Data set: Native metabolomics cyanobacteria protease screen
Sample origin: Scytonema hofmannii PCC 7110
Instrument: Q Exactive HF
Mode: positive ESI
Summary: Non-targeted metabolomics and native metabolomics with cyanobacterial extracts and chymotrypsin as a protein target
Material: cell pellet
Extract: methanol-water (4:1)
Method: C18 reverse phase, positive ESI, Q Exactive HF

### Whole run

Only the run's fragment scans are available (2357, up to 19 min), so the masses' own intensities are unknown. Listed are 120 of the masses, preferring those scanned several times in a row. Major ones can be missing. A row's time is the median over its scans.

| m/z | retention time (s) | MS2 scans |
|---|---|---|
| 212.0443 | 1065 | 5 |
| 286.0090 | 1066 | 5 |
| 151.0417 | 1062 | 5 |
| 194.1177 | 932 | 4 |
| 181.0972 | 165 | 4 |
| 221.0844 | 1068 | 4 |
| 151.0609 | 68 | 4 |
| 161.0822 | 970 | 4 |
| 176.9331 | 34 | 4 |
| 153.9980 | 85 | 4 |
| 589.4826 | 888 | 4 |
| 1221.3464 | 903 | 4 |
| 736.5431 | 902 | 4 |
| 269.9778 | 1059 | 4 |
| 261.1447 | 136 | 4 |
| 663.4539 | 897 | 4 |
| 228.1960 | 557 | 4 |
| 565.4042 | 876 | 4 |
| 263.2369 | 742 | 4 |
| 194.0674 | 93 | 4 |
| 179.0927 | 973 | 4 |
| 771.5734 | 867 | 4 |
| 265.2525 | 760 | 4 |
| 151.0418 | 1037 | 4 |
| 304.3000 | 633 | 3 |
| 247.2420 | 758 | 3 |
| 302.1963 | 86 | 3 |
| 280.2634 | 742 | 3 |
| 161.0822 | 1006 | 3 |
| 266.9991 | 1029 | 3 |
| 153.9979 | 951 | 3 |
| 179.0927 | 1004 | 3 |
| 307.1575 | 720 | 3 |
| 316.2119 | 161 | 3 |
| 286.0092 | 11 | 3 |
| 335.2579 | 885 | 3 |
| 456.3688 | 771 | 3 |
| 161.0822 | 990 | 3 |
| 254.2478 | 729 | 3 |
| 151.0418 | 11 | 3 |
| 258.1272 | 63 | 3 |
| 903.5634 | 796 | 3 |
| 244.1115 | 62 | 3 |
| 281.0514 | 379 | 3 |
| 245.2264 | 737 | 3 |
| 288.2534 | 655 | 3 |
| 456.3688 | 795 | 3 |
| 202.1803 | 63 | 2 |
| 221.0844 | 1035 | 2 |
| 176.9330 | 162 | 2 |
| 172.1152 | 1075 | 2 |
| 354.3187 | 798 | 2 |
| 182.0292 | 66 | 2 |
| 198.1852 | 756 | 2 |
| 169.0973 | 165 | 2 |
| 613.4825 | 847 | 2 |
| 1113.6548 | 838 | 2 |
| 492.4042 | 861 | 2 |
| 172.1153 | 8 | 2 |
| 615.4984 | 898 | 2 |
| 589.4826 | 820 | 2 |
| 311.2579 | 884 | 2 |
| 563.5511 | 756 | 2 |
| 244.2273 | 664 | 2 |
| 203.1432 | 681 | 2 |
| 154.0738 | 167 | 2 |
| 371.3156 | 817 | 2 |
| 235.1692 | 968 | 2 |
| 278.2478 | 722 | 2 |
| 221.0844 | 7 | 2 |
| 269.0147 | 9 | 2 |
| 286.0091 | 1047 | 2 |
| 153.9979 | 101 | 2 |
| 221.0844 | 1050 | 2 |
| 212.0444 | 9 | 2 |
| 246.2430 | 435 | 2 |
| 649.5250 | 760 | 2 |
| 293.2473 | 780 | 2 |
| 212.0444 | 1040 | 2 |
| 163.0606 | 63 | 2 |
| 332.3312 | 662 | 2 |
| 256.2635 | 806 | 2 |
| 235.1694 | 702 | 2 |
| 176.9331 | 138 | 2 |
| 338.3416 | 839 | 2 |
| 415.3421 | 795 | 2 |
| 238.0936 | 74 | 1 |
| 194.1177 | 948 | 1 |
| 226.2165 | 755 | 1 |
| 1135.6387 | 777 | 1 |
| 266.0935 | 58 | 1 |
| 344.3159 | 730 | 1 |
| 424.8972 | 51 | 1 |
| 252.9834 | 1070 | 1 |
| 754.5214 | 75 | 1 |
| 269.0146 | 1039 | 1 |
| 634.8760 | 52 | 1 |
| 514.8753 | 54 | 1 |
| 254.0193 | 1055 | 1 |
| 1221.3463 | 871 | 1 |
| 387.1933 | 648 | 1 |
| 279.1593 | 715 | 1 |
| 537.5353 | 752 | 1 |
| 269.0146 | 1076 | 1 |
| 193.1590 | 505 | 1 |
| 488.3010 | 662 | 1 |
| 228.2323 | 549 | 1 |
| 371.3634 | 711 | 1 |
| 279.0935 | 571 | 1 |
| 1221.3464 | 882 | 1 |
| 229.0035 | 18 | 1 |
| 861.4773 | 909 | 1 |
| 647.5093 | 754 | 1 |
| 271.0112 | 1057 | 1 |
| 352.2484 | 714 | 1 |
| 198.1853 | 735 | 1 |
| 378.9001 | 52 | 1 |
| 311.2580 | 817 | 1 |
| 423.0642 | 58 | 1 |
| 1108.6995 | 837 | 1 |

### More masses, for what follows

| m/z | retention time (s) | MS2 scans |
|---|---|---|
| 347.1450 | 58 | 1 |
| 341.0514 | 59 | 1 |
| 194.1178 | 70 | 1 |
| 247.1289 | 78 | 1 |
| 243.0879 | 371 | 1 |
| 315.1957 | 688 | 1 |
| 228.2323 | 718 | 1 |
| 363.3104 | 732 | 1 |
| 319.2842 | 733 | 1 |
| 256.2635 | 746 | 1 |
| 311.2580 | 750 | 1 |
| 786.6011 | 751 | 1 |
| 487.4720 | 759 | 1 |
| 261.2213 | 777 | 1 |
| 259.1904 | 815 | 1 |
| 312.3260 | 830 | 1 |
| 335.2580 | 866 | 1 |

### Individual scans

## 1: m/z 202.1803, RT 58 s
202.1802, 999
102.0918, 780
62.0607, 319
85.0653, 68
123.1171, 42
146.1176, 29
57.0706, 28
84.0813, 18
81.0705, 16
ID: Level 2: 4-Hydroxy-1-(2-hydroxyethyl)-2,2,6,6-tetramethylpiperidine | C11H23NO2 | [M+H]+ | CC1(C)CC(O)CC(C)(C)N1CCO.
Annotated peaks: 62.0607 C2H8NO+; 81.0705 C6H9+; 84.0813 C5H10N+ tetrahydropyridinium (piperidine type); 85.0653 C5H9O+; 102.0918 C5H12NO+; 123.1171 C9H15+; 146.1176 C7H16NO2+ loss of C4H8; 202.1802 C11H24NO2+ (precursor)

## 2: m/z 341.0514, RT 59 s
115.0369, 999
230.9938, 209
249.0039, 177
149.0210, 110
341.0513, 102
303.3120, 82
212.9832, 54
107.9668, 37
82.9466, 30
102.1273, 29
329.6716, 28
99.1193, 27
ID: Tentatively O=S(=O)(O)CC1OC(OCC(O)CO)C(O)C(O)C1O or a related isomer (C9H18O10S, [M+Na]+).
Annotated peaks: 115.0369 C3H8NaO3+; 249.0039 C6H10NaO7S+ loss of C3H8O3; 341.0513 C9H18NaO10S+ (precursor)

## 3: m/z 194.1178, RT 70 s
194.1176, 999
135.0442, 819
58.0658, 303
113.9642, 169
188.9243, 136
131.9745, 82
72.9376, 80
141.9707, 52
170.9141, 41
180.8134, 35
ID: Tentatively (4-carboxyphenyl)methyl-trimethylazanium, C[N+](C)(C)Cc1ccc(C(=O)O)cc1 (C11H16NO2, [M]+).
Candidates for C11H16NO2 [M]+, with the chance of each: 0.64 (4-carboxyphenyl)methyl-trimethylazanium, C[N+](C)(C)Cc1ccc(C(=O)O)cc1; 0.03 (3-carboxyphenyl)methyl-trimethylazanium, C[N+](C)(C)Cc1cccc(C(=O)O)c1; 0.33 none of these
Annotated peaks: 58.0658 C3H8N+; 135.0442 C8H7O2+ loss of C3H9N; 194.1176 C11H16NO2+ (precursor)

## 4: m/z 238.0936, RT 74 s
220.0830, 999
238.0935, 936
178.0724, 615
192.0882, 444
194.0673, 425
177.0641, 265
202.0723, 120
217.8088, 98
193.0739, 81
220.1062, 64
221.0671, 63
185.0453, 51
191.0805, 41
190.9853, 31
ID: Biopterin, C9H11N5O3, [M+H]+, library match (level 2). SMILES C(O)(c1cnc2[nH]c(N)nc(=O)c2n1)C(C)O.
Annotated peaks: 177.0641 C7H7N5O+•; 178.0724 C7H8N5O+ loss of C2H4O2; 192.0882 C8H10N5O+ loss of CH2O2; 194.0673 C7H8N5O2+ loss of C2H4O; 202.0723 C9H8N5O+ loss of 2 H2O; 220.0830 C9H10N5O2+ loss of H2O; 221.0671 C9H9N4O3+ loss of NH3; 238.0935 C9H12N5O3+ (precursor)

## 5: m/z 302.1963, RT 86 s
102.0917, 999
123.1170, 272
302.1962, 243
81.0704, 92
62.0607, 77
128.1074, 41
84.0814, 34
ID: Tentatively CC1(C)CC(OC(=O)CCC(=O)O)CC(C)(C)N1CCO (C15H27NO5, [M+H]+).
Candidates for C15H27NO5 [M+H]+, with the chance of each: 0.65 CC1(C)CC(OC(=O)CCC(=O)O)CC(C)(C)N1CCO; 0.05 CC1(C)CC(O)CC(C)(C)N1CCOC(=O)CCC(=O)O; 0.04 CCON1C(C)(C)CC(OC(=O)CCC(=O)O)CC1(C)C; 0.03 CC(O)N1C(C)(C)CC(OC(=O)CCC(=O)O)CC1(C)C; 0.23 none of these
Annotated peaks: 62.0607 C2H8NO+; 81.0704 C6H9+; 102.0917 C5H12NO+; 123.1170 C9H15+; 128.1074 C7H14NO+; 302.1962 C15H28NO5+ (precursor)

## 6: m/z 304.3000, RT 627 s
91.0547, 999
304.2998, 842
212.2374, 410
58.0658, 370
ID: Benzododecinium, CCCCCCCCCCCC[N+](C)(C)Cc1ccccc1 or a close isomer (C21H38N, [M]+).
Annotated peaks: 58.0658 C3H8N+; 91.0547 C7H7+; 212.2374 C14H30N+ loss of C7H8; 304.2998 C21H38N+ (precursor)

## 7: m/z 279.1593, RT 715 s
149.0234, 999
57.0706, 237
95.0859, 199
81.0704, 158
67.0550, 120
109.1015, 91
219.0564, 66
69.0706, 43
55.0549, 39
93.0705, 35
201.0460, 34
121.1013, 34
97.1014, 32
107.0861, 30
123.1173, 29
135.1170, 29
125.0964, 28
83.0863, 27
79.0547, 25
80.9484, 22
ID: C16H22O4, [M+H]+: Dibutyl phthalate or an isomer (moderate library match). CCCCOC(=O)c1ccccc1C(=O)OCCCC Alternative with the same formula: O=C1CCC2(CC1)OOC1(O2)C2CC3CC(C2)CC1C3.
Annotated peaks: 55.0549 C4H7+; 57.0706 C4H9+; 67.0550 C5H7+; 69.0706 C5H9+; 79.0547 C6H7+; 81.0704 C6H9+; 95.0859 C7H11+; 109.1015 C8H13+; 121.1013 C9H13+; 123.1173 C9H15+; 135.1170 C10H15+; 149.0234 C8H5O3+

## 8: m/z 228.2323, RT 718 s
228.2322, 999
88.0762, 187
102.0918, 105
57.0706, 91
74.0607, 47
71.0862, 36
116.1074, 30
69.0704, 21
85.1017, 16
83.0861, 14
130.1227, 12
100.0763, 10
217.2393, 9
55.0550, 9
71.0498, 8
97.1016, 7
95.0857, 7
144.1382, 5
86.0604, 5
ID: Tetradecanamide, CCCCCCCCCCCCCC(N)=O or a close isomer (C14H29NO, [M+H]+).
Annotated peaks: 55.0550 C4H7+; 57.0706 C4H9+; 69.0704 C5H9+; 71.0498 C4H7O+; 71.0862 C5H11+; 74.0607 C3H8NO+; 83.0861 C6H11+; 85.1017 C6H13+; 88.0762 C4H10NO+; 100.0763 C5H10NO+; 102.0918 C5H12NO+; 116.1074 C6H14NO+; 130.1227 C7H16NO+ loss of C7H14; 228.2322 C14H30NO+ (precursor)

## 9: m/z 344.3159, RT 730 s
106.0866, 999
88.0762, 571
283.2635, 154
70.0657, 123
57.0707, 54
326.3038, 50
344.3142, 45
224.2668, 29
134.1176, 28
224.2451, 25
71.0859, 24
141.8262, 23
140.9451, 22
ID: [M+H]+ of C20H41NO3; probably N,N-bis(2-hydroxyethyl)hexadecanamide, CCCCCCCCCCCCCCCC(=O)N(CCO)CCO or a near isomer. Likely class: Fatty Acyls.
Annotated peaks: 57.0707 C4H9+; 70.0657 C4H8N+; 88.0762 C4H10NO+; 106.0866 C4H12NO2+; 283.2635 C18H35O2+ loss of C2H7NO; 344.3142 C20H42NO3+ (precursor)

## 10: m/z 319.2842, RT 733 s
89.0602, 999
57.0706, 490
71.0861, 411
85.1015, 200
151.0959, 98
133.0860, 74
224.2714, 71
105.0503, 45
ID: [M+H]+ of Triethylene Glycol Monododecyl Ether (C18H38O4); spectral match. CCCCCCCCCCCCOCCOCCOCCO Chain isomers are possible.
Annotated peaks: 57.0706 C4H9+; 71.0861 C5H11+; 85.1015 C6H13+; 151.0959 C6H15O4+

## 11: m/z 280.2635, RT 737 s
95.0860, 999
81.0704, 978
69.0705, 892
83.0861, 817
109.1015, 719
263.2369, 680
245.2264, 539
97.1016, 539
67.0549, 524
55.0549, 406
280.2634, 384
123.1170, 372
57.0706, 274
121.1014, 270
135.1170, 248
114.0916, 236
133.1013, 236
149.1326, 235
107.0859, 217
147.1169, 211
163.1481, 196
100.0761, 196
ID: Tentatively the lipid FA 18:2 amide (C18H33NO, [M+H]+).
Annotated peaks: 55.0549 C4H7+; 57.0706 C4H9+; 67.0549 C5H7+; 69.0705 C5H9+; 81.0704 C6H9+; 83.0861 C6H11+; 95.0860 C7H11+; 97.1016 C7H13+; 100.0761 C5H10NO+; 107.0859 C8H11+; 109.1015 C8H13+; 114.0916 C6H12NO+; 121.1014 C9H13+; 123.1170 C9H15+; 133.1013 C10H13+; 135.1170 C10H15+; 147.1169 C11H15+; 149.1326 C11H17+; 163.1481 C12H19+; 245.2264 C18H29+ loss of H2O + NH3; 263.2369 C18H31O+ loss of NH3; 280.2634 C18H34NO+ (precursor)

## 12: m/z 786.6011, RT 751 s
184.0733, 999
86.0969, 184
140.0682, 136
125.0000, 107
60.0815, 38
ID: phosphatidylcholine; PC 36:2; C44H84NO8P; [M+H]+.
Annotated peaks: 86.0969 C5H12N+; 125.0000 C2H6O4P+; 184.0733 C5H15NO4P+

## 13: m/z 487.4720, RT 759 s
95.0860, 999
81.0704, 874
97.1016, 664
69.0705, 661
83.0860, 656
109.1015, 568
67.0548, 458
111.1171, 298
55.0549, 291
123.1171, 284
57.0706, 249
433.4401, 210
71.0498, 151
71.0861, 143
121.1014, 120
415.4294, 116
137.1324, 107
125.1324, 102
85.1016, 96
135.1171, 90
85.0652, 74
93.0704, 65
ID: Tentatively triacontane-1,3,27,29-tetrol, CC(O)CC(O)CCCCCCCCCCCCCCCCCCCCCCCC(O)CCO or a related isomer (C30H62O4, [M+H]+). Likely class: Fatty Acyls.
Candidates for C30H62O4 [M+H]+, with the chance of each: 0.26 triacontane-1,3,27,29-tetrol, CC(O)CC(O)CCCCCCCCCCCCCCCCCCCCCCCC(O)CCO; 0.74 none of these
Annotated peaks: 55.0549 C4H7+; 57.0706 C4H9+; 67.0548 C5H7+; 69.0705 C5H9+; 71.0498 C4H7O+; 71.0861 C5H11+; 81.0704 C6H9+; 83.0860 C6H11+; 85.0652 C5H9O+; 85.1016 C6H13+; 93.0704 C7H9+; 95.0860 C7H11+; 97.1016 C7H13+; 109.1015 C8H13+; 111.1171 C8H15+; 121.1014 C9H13+; 123.1171 C9H15+; 125.1324 C9H17+; 135.1171 C10H15+; 137.1324 C10H17+; 415.4294 C30H55+; 433.4401 C30H57O+ loss of 3 H2O

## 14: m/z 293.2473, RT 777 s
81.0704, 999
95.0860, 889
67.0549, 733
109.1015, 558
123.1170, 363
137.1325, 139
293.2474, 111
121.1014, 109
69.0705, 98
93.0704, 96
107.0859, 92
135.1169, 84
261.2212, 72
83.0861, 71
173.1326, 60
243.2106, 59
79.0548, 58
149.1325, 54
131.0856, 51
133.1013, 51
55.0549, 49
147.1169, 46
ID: Tentatively the lipid FA 18:3 methyl ester (C19H32O2, [M+H]+).
Annotated peaks: 55.0549 C4H7+; 67.0549 C5H7+; 69.0705 C5H9+; 79.0548 C6H7+; 81.0704 C6H9+; 83.0861 C6H11+; 93.0704 C7H9+; 95.0860 C7H11+; 107.0859 C8H11+; 109.1015 C8H13+; 121.1014 C9H13+; 123.1170 C9H15+; 131.0856 C10H11+; 133.1013 C10H13+; 135.1169 C10H15+; 137.1325 C10H17+; 147.1169 C11H15+; 149.1325 C11H17+; 243.2106 C18H27+; 261.2212 C18H29O+ loss of CH4O; 293.2474 C19H33O2+ (precursor)

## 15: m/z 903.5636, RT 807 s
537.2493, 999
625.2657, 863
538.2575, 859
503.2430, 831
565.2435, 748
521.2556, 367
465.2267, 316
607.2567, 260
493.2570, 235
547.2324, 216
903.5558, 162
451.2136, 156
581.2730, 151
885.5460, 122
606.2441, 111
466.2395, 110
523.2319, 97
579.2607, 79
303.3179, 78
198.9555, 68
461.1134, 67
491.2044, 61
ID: Tentatively C=Cc1c(C)c2cc3nc(c4c5nc(cc6[nH]c(cc1[nH]2)c(C)c6CC)C(C)=C5C(=O)OC4(O)C(=O)OC)C(CCC(=O)OCC=C(C)CCCC(C)CCCC(C)CCCC(C)C)C3C or a related isomer (C55H74N4O7, [M+H]+).
Annotated peaks: 461.1134 C28H17N2O5+; 465.2267 C26H31N3O5+•; 466.2395 C31H32NO3+; 493.2570 C28H35N3O5+•; 503.2430 C31H35O6+; 537.2493 C32H33N4O4+; 538.2575 C29H36N3O7+; 547.2324 C30H33N3O7+•; 579.2607 C34H35N4O5+; 607.2567 C35H35N4O6+; 625.2657 C35H37N4O7+; 903.5558 C55H75N4O7+ (precursor)

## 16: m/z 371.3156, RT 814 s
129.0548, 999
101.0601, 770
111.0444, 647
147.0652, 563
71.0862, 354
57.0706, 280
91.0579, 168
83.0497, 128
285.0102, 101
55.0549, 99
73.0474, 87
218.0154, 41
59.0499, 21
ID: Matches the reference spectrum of Di(2-ethylhexyl) adipate. Formula C22H42O4, ion [M+H]+, structure C(OC(=O)CCCCC(=O)OCC(CC)CCCC)C(CC)CCCC.
Annotated peaks: 55.0549 C4H7+; 57.0706 C4H9+; 71.0862 C5H11+; 83.0497 C5H7O+; 101.0601 C5H9O2+; 111.0444 C6H7O2+; 129.0548 C6H9O3+; 147.0652 C6H11O4+

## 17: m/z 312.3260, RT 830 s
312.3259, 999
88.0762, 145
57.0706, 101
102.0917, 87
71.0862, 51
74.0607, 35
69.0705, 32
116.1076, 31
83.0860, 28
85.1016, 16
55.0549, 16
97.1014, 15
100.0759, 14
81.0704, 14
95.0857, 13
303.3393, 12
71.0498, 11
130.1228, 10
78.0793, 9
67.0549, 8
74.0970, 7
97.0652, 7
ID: Tentatively Icosanamide, CCCCCCCCCCCCCCCCCCCC(N)=O or a related isomer (C20H41NO, [M+H]+).
Candidates for C20H41NO [M+H]+, with the chance of each: 0.35 Icosanamide, CCCCCCCCCCCCCCCCCCCC(N)=O; 0.65 none of these
Annotated peaks: 55.0549 C4H7+; 57.0706 C4H9+; 67.0549 C5H7+; 69.0705 C5H9+; 71.0498 C4H7O+; 71.0862 C5H11+; 74.0607 C3H8NO+; 74.0970 C4H12N+; 81.0704 C6H9+; 83.0860 C6H11+; 85.1016 C6H13+; 88.0762 C4H10NO+; 95.0857 C7H11+; 97.0652 C6H9O+; 97.1014 C7H13+; 100.0759 C5H10NO+; 102.0917 C5H12NO+; 116.1076 C6H14NO+; 130.1228 C7H16NO+; 312.3259 C20H42NO+ (precursor)

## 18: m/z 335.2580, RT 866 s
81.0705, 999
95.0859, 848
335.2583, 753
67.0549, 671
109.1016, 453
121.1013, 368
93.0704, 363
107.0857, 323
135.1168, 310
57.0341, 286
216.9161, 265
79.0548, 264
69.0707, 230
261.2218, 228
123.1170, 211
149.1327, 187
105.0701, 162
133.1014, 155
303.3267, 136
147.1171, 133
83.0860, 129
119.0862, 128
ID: Tentatively the lipid MG 18:3 (C21H36O4, [M+H-H2O]+).
Annotated peaks: 57.0341 C3H5O+; 67.0549 C5H7+; 69.0707 C5H9+; 79.0548 C6H7+; 81.0705 C6H9+; 83.0860 C6H11+; 93.0704 C7H9+; 95.0859 C7H11+; 105.0701 C8H9+; 107.0857 C8H11+; 109.1016 C8H13+; 119.0862 C9H11+; 121.1013 C9H13+; 123.1170 C9H15+; 133.1014 C10H13+; 135.1168 C10H15+; 147.1171 C11H15+; 149.1327 C11H17+; 261.2218 C18H29O+ loss of C3H6O2; 335.2583 C21H35O3+ (precursor)

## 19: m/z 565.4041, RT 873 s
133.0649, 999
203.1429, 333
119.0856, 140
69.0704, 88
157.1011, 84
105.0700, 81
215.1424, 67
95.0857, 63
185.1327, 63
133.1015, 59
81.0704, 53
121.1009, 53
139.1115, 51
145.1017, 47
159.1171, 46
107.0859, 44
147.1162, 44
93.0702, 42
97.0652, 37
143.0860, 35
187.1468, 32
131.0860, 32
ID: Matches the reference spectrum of Canthaxanthin (Euglenanone). Formula C40H52O2, ion [M+H]+, structure CC(C=CC=C(C)C=CC1=C(C)C(=O)CCC1(C)C)=CC=CC=C(C)C=CC=C(C)C=CC1=C(C)C(=O)CCC1(C)C.
Annotated peaks: 69.0704 C5H9+; 81.0704 C6H9+; 93.0702 C7H9+; 95.0857 C7H11+; 97.0652 C6H9O+; 105.0700 C8H9+; 107.0859 C8H11+; 119.0856 C9H11+; 121.1009 C9H13+; 131.0860 C10H11+; 133.0649 C9H9O+; 133.1015 C10H13+; 139.1115 C9H15O+; 143.0860 C11H11+; 145.1017 C11H13+; 147.1162 C11H15+; 157.1011 C12H13+; 159.1171 C12H15+; 185.1327 C14H17+; 203.1429 C14H19O+

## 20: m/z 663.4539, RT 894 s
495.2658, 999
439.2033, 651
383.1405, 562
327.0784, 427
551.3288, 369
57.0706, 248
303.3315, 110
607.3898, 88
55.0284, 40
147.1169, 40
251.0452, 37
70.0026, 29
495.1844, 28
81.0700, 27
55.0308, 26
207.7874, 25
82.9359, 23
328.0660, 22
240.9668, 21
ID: [M+H]+ of C42H63O4P; probably Tris(2,4-di-tert-butylphenyl)phosphate, CC(C)(C)c1ccc(OP(=O)(Oc2ccc(C(C)(C)C)cc2C(C)(C)C)Oc2ccc(C(C)(C)C)cc2C(C)(C)C)c(C(C)(C)C)c1 or a near isomer. Likely class: Organic phosphoric acids and derivatives.
Candidates for C42H63O4P [M+H]+, with the chance of each: 0.49 Tris(2,4-di-tert-butylphenyl)phosphate, CC(C)(C)c1ccc(OP(=O)(Oc2ccc(C(C)(C)C)cc2C(C)(C)C)Oc2ccc(C(C)(C)C)cc2C(C)(C)C)c(C(C)(C)C)c1; 0.05 tris(3,5-ditert-butylphenyl) phosphate, CC(C)(C)c1cc(OP(=O)(Oc2cc(C(C)(C)C)cc(C(C)(C)C)c2)Oc2cc(C(C)(C)C)cc(C(C)(C)C)c2)cc(C(C)(C)C)c1; 0.05 tris[2-(2,4,4-trimethylpentan-2-yl)phenyl] phosphate, CC(C)(C)CC(C)(C)c1ccccc1OP(=O)(Oc1ccccc1C(C)(C)CC(C)(C)C)Oc1ccccc1C(C)(C)CC(C)(C)C; 0.41 none of these
Annotated peaks: 57.0706 C4H9+; 147.1169 C11H15+; 327.0784 C18H16O4P+; 383.1405 C22H24O4P+; 439.2033 C26H32O4P+; 495.2658 C30H40O4P+; 551.3288 C34H48O4P+

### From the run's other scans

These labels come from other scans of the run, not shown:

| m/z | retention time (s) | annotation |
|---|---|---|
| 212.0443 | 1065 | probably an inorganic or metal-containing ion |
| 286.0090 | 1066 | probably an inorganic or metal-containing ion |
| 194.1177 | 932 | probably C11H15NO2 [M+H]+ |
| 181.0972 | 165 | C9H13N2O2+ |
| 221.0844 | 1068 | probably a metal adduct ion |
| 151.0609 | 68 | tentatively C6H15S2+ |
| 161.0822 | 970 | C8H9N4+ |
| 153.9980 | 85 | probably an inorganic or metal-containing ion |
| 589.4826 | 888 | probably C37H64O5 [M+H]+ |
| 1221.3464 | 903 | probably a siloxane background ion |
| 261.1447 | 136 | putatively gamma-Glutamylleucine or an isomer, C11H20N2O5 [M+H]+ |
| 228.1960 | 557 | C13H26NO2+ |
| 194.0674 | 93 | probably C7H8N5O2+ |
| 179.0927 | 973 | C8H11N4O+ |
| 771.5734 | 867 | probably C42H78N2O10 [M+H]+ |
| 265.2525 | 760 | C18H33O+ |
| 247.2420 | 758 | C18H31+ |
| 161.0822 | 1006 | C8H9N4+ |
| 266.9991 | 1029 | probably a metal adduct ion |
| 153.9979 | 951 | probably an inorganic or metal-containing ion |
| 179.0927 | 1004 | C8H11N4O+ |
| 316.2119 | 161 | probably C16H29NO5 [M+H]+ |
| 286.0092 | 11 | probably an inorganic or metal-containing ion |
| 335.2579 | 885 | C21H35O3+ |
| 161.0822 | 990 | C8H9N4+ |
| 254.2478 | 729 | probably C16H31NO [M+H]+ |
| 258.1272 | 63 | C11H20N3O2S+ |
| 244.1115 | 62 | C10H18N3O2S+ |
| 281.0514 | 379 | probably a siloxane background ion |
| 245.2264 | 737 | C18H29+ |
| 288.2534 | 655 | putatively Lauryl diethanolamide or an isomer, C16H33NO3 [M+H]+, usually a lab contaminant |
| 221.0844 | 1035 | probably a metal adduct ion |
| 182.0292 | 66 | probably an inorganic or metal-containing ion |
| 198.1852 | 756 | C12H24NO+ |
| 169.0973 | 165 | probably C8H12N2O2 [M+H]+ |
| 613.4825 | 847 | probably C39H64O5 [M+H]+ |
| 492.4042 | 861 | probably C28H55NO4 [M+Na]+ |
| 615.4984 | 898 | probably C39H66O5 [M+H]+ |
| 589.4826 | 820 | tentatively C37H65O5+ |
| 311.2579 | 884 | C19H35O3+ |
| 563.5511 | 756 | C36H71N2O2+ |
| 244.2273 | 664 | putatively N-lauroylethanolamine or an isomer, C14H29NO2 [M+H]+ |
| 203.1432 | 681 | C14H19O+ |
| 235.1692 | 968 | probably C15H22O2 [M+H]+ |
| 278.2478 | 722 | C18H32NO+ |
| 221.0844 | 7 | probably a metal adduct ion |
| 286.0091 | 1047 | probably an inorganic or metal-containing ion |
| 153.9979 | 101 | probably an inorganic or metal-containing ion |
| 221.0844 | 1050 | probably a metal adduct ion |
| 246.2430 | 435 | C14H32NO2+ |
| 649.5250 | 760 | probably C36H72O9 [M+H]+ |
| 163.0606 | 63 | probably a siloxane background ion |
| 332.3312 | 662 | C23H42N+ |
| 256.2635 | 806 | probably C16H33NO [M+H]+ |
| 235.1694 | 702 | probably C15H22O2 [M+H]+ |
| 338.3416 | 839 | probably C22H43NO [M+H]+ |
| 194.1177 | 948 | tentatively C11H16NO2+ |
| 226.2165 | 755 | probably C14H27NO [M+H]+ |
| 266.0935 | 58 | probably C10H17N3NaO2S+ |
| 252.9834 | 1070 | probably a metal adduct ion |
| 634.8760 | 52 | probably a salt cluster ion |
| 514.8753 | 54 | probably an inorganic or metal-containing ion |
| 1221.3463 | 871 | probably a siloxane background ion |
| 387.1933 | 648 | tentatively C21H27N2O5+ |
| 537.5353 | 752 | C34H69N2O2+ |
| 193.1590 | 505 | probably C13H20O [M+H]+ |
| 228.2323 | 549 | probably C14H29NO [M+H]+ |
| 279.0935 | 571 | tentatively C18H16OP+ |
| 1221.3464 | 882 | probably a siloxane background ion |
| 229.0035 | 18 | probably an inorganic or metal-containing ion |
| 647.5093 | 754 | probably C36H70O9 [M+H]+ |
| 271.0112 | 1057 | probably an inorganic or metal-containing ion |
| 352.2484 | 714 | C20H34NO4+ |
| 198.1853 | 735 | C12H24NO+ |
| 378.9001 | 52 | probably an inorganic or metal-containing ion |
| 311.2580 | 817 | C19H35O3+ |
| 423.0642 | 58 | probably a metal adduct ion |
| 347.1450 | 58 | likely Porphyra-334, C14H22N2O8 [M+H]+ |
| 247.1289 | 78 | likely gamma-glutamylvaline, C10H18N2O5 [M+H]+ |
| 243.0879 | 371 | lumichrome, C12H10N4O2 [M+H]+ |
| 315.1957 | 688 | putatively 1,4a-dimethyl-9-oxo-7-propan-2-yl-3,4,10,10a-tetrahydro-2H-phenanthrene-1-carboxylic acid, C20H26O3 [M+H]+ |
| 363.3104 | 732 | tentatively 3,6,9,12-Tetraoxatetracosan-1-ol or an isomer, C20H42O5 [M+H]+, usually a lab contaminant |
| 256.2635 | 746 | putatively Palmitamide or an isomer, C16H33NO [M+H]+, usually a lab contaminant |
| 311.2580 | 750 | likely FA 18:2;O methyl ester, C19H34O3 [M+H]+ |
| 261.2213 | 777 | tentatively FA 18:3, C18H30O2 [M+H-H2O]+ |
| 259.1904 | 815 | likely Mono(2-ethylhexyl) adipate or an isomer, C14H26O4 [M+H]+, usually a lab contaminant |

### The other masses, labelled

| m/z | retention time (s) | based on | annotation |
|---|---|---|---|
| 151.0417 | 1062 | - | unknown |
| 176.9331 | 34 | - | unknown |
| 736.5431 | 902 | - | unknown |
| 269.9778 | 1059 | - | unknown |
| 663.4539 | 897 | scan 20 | likely Tris(2,4-di-tert-butylphenyl)phosphate or an isomer, C42H63O4P [M+H]+, usually a lab contaminant |
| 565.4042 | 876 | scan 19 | putatively Canthaxanthin (Euglenanone), C40H52O2 [M+H]+ |
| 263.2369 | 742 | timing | probably [M+H-NH3]+ of the molecule that gives 280.2634 (tentatively FA 18:2 amide) |
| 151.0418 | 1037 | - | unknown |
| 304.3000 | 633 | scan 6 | Benzododecinium or an isomer, C21H38N [M]+, usually a lab contaminant |
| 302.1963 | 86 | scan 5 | tentatively CC1(C)CC(OC(=O)CCC(=O)O)CC(C)(C)N1CCO, C15H27NO5 [M+H]+, usually a lab contaminant |
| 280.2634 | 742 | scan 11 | tentatively FA 18:2 amide, C18H33NO [M+H]+ |
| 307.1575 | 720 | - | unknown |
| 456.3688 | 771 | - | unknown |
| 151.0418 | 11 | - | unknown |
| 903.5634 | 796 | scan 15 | tentatively C=Cc1c(C)c2cc3nc(c4c5nc(cc6[nH]c(cc1[nH]2)c(C)c6CC)C(C)=C5C(=O)OC4(O)C(=O)OC)C(CCC(=O)OCC=C(C)CCCC(C)CCCC(C)CCCC(C)C)C3C or an isomer, C55H74N4O7 [M+H]+ |
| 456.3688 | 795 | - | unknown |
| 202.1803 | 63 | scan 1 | putatively 4-Hydroxy-1-(2-hydroxyethyl)-2,2,6,6-tetramethylpiperidine, C11H23NO2 [M+H]+, usually a lab contaminant |
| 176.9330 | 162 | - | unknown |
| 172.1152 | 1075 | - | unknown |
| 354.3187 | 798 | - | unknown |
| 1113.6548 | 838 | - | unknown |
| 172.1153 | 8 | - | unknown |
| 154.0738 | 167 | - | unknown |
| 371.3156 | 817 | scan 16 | putatively Di(2-ethylhexyl) adipate, C22H42O4 [M+H]+, usually a lab contaminant |
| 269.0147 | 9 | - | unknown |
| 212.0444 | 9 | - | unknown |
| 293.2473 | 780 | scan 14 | tentatively FA 18:3 methyl ester, C19H32O2 [M+H]+ |
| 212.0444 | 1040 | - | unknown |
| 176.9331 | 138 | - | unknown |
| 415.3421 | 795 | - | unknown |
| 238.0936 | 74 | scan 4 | putatively Biopterin, C9H11N5O3 [M+H]+ |
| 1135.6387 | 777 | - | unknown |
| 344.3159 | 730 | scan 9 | likely N,N-bis(2-hydroxyethyl)hexadecanamide or an isomer, C20H41NO3 [M+H]+, usually a lab contaminant |
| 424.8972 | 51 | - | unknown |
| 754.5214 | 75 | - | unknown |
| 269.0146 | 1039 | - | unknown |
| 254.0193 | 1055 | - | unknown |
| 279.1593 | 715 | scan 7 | tentatively Dibutyl phthalate or an isomer, C16H22O4 [M+H]+, usually a lab contaminant |
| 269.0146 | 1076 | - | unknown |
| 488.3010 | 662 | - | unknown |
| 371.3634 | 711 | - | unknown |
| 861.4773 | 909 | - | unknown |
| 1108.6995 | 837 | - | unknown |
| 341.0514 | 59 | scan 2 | tentatively O=S(=O)(O)CC1OC(OCC(O)CO)C(O)C(O)C1O or an isomer, C9H18O10S [M+Na]+ |
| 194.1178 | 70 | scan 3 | tentatively (4-carboxyphenyl)methyl-trimethylazanium, C11H16NO2 [M]+, usually a lab contaminant |
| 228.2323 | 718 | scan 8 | Tetradecanamide or an isomer, C14H29NO [M+H]+, usually a lab contaminant |
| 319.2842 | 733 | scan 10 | putatively Triethylene Glycol Monododecyl Ether or an isomer, C18H38O4 [M+H]+, usually a lab contaminant |
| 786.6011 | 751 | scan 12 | PC 36:2, C44H84NO8P [M+H]+ |
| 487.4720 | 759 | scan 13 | tentatively triacontane-1,3,27,29-tetrol or an isomer, C30H62O4 [M+H]+ |
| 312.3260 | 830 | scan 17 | tentatively Icosanamide or an isomer, C20H41NO [M+H]+ |
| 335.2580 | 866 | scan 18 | tentatively MG 18:3, C21H36O4 [M+H-H2O]+ |

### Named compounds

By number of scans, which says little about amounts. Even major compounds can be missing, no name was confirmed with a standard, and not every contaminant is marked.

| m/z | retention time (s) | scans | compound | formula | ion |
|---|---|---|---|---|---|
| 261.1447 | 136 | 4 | putatively gamma-Glutamylleucine or an isomer | C11H20N2O5 | [M+H]+ |
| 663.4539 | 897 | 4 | likely Tris(2,4-di-tert-butylphenyl)phosphate or an isomer, usually a lab contaminant | C42H63O4P | [M+H]+ |
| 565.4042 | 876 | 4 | putatively Canthaxanthin (Euglenanone) | C40H52O2 | [M+H]+ |
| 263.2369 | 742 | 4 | tentatively FA 18:2 amide | C18H33NO | probably [M+H-NH3]+ |
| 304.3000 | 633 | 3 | Benzododecinium or an isomer, usually a lab contaminant | C21H38N | [M]+ |
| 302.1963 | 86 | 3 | tentatively CC1(C)CC(OC(=O)CCC(=O)O)CC(C)(C)N1CCO, usually a lab contaminant | C15H27NO5 | [M+H]+ |
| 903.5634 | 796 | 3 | tentatively C=Cc1c(C)c2cc3nc(c4c5nc(cc6[nH]c(cc1[nH]2)c(C)c6CC)C(C)=C5C(=O)OC4(O)C(=O)OC)C(CCC(=O)OCC=C(C)CCCC(C)CCCC(C)CCCC(C)C)C3C or an isomer | C55H74N4O7 | [M+H]+ |
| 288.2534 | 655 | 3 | putatively Lauryl diethanolamide or an isomer, usually a lab contaminant | C16H33NO3 | [M+H]+ |
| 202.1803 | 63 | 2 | putatively 4-Hydroxy-1-(2-hydroxyethyl)-2,2,6,6-tetramethylpiperidine, usually a lab contaminant | C11H23NO2 | [M+H]+ |
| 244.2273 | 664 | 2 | putatively N-lauroylethanolamine or an isomer | C14H29NO2 | [M+H]+ |
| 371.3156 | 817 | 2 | putatively Di(2-ethylhexyl) adipate, usually a lab contaminant | C22H42O4 | [M+H]+ |
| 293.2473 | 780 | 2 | tentatively FA 18:3 methyl ester | C19H32O2 | [M+H]+ |
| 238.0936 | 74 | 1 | putatively Biopterin | C9H11N5O3 | [M+H]+ |
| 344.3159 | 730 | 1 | likely N,N-bis(2-hydroxyethyl)hexadecanamide or an isomer, usually a lab contaminant | C20H41NO3 | [M+H]+ |
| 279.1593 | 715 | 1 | tentatively Dibutyl phthalate or an isomer, usually a lab contaminant | C16H22O4 | [M+H]+ |
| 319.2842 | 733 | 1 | putatively Triethylene Glycol Monododecyl Ether or an isomer, usually a lab contaminant | C18H38O4 | [M+H]+ |
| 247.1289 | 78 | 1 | likely gamma-glutamylvaline | C10H18N2O5 | [M+H]+ |
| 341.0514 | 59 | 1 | tentatively O=S(=O)(O)CC1OC(OCC(O)CO)C(O)C(O)C1O or an isomer | C9H18O10S | [M+Na]+ |
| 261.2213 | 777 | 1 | tentatively FA 18:3 | C18H30O2 | [M+H-H2O]+ |
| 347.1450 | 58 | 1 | likely Porphyra-334 | C14H22N2O8 | [M+H]+ |
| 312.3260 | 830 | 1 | tentatively Icosanamide or an isomer | C20H41NO | [M+H]+ |
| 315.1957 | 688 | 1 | putatively 1,4a-dimethyl-9-oxo-7-propan-2-yl-3,4,10,10a-tetrahydro-2H-phenanthrene-1-carboxylic acid | C20H26O3 | [M+H]+ |
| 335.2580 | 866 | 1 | tentatively MG 18:3 | C21H36O4 | [M+H-H2O]+ |
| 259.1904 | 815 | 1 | likely Mono(2-ethylhexyl) adipate or an isomer, usually a lab contaminant | C14H26O4 | [M+H]+ |
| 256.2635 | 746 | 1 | putatively Palmitamide or an isomer, usually a lab contaminant | C16H33NO | [M+H]+ |
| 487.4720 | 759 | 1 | tentatively triacontane-1,3,27,29-tetrol or an isomer | C30H62O4 | [M+H]+ |
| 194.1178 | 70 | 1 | tentatively (4-carboxyphenyl)methyl-trimethylazanium, usually a lab contaminant | C11H16NO2 | [M]+ |
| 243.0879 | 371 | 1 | lumichrome | C12H10N4O2 | [M+H]+ |
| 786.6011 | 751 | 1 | PC 36:2 | C44H84NO8P | [M+H]+ |
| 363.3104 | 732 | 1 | tentatively 3,6,9,12-Tetraoxatetracosan-1-ol or an isomer, usually a lab contaminant | C20H42O5 | [M+H]+ |
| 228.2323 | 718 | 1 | Tetradecanamide or an isomer, usually a lab contaminant | C14H29NO | [M+H]+ |
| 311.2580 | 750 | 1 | likely FA 18:2;O methyl ester | C19H34O3 | [M+H]+ |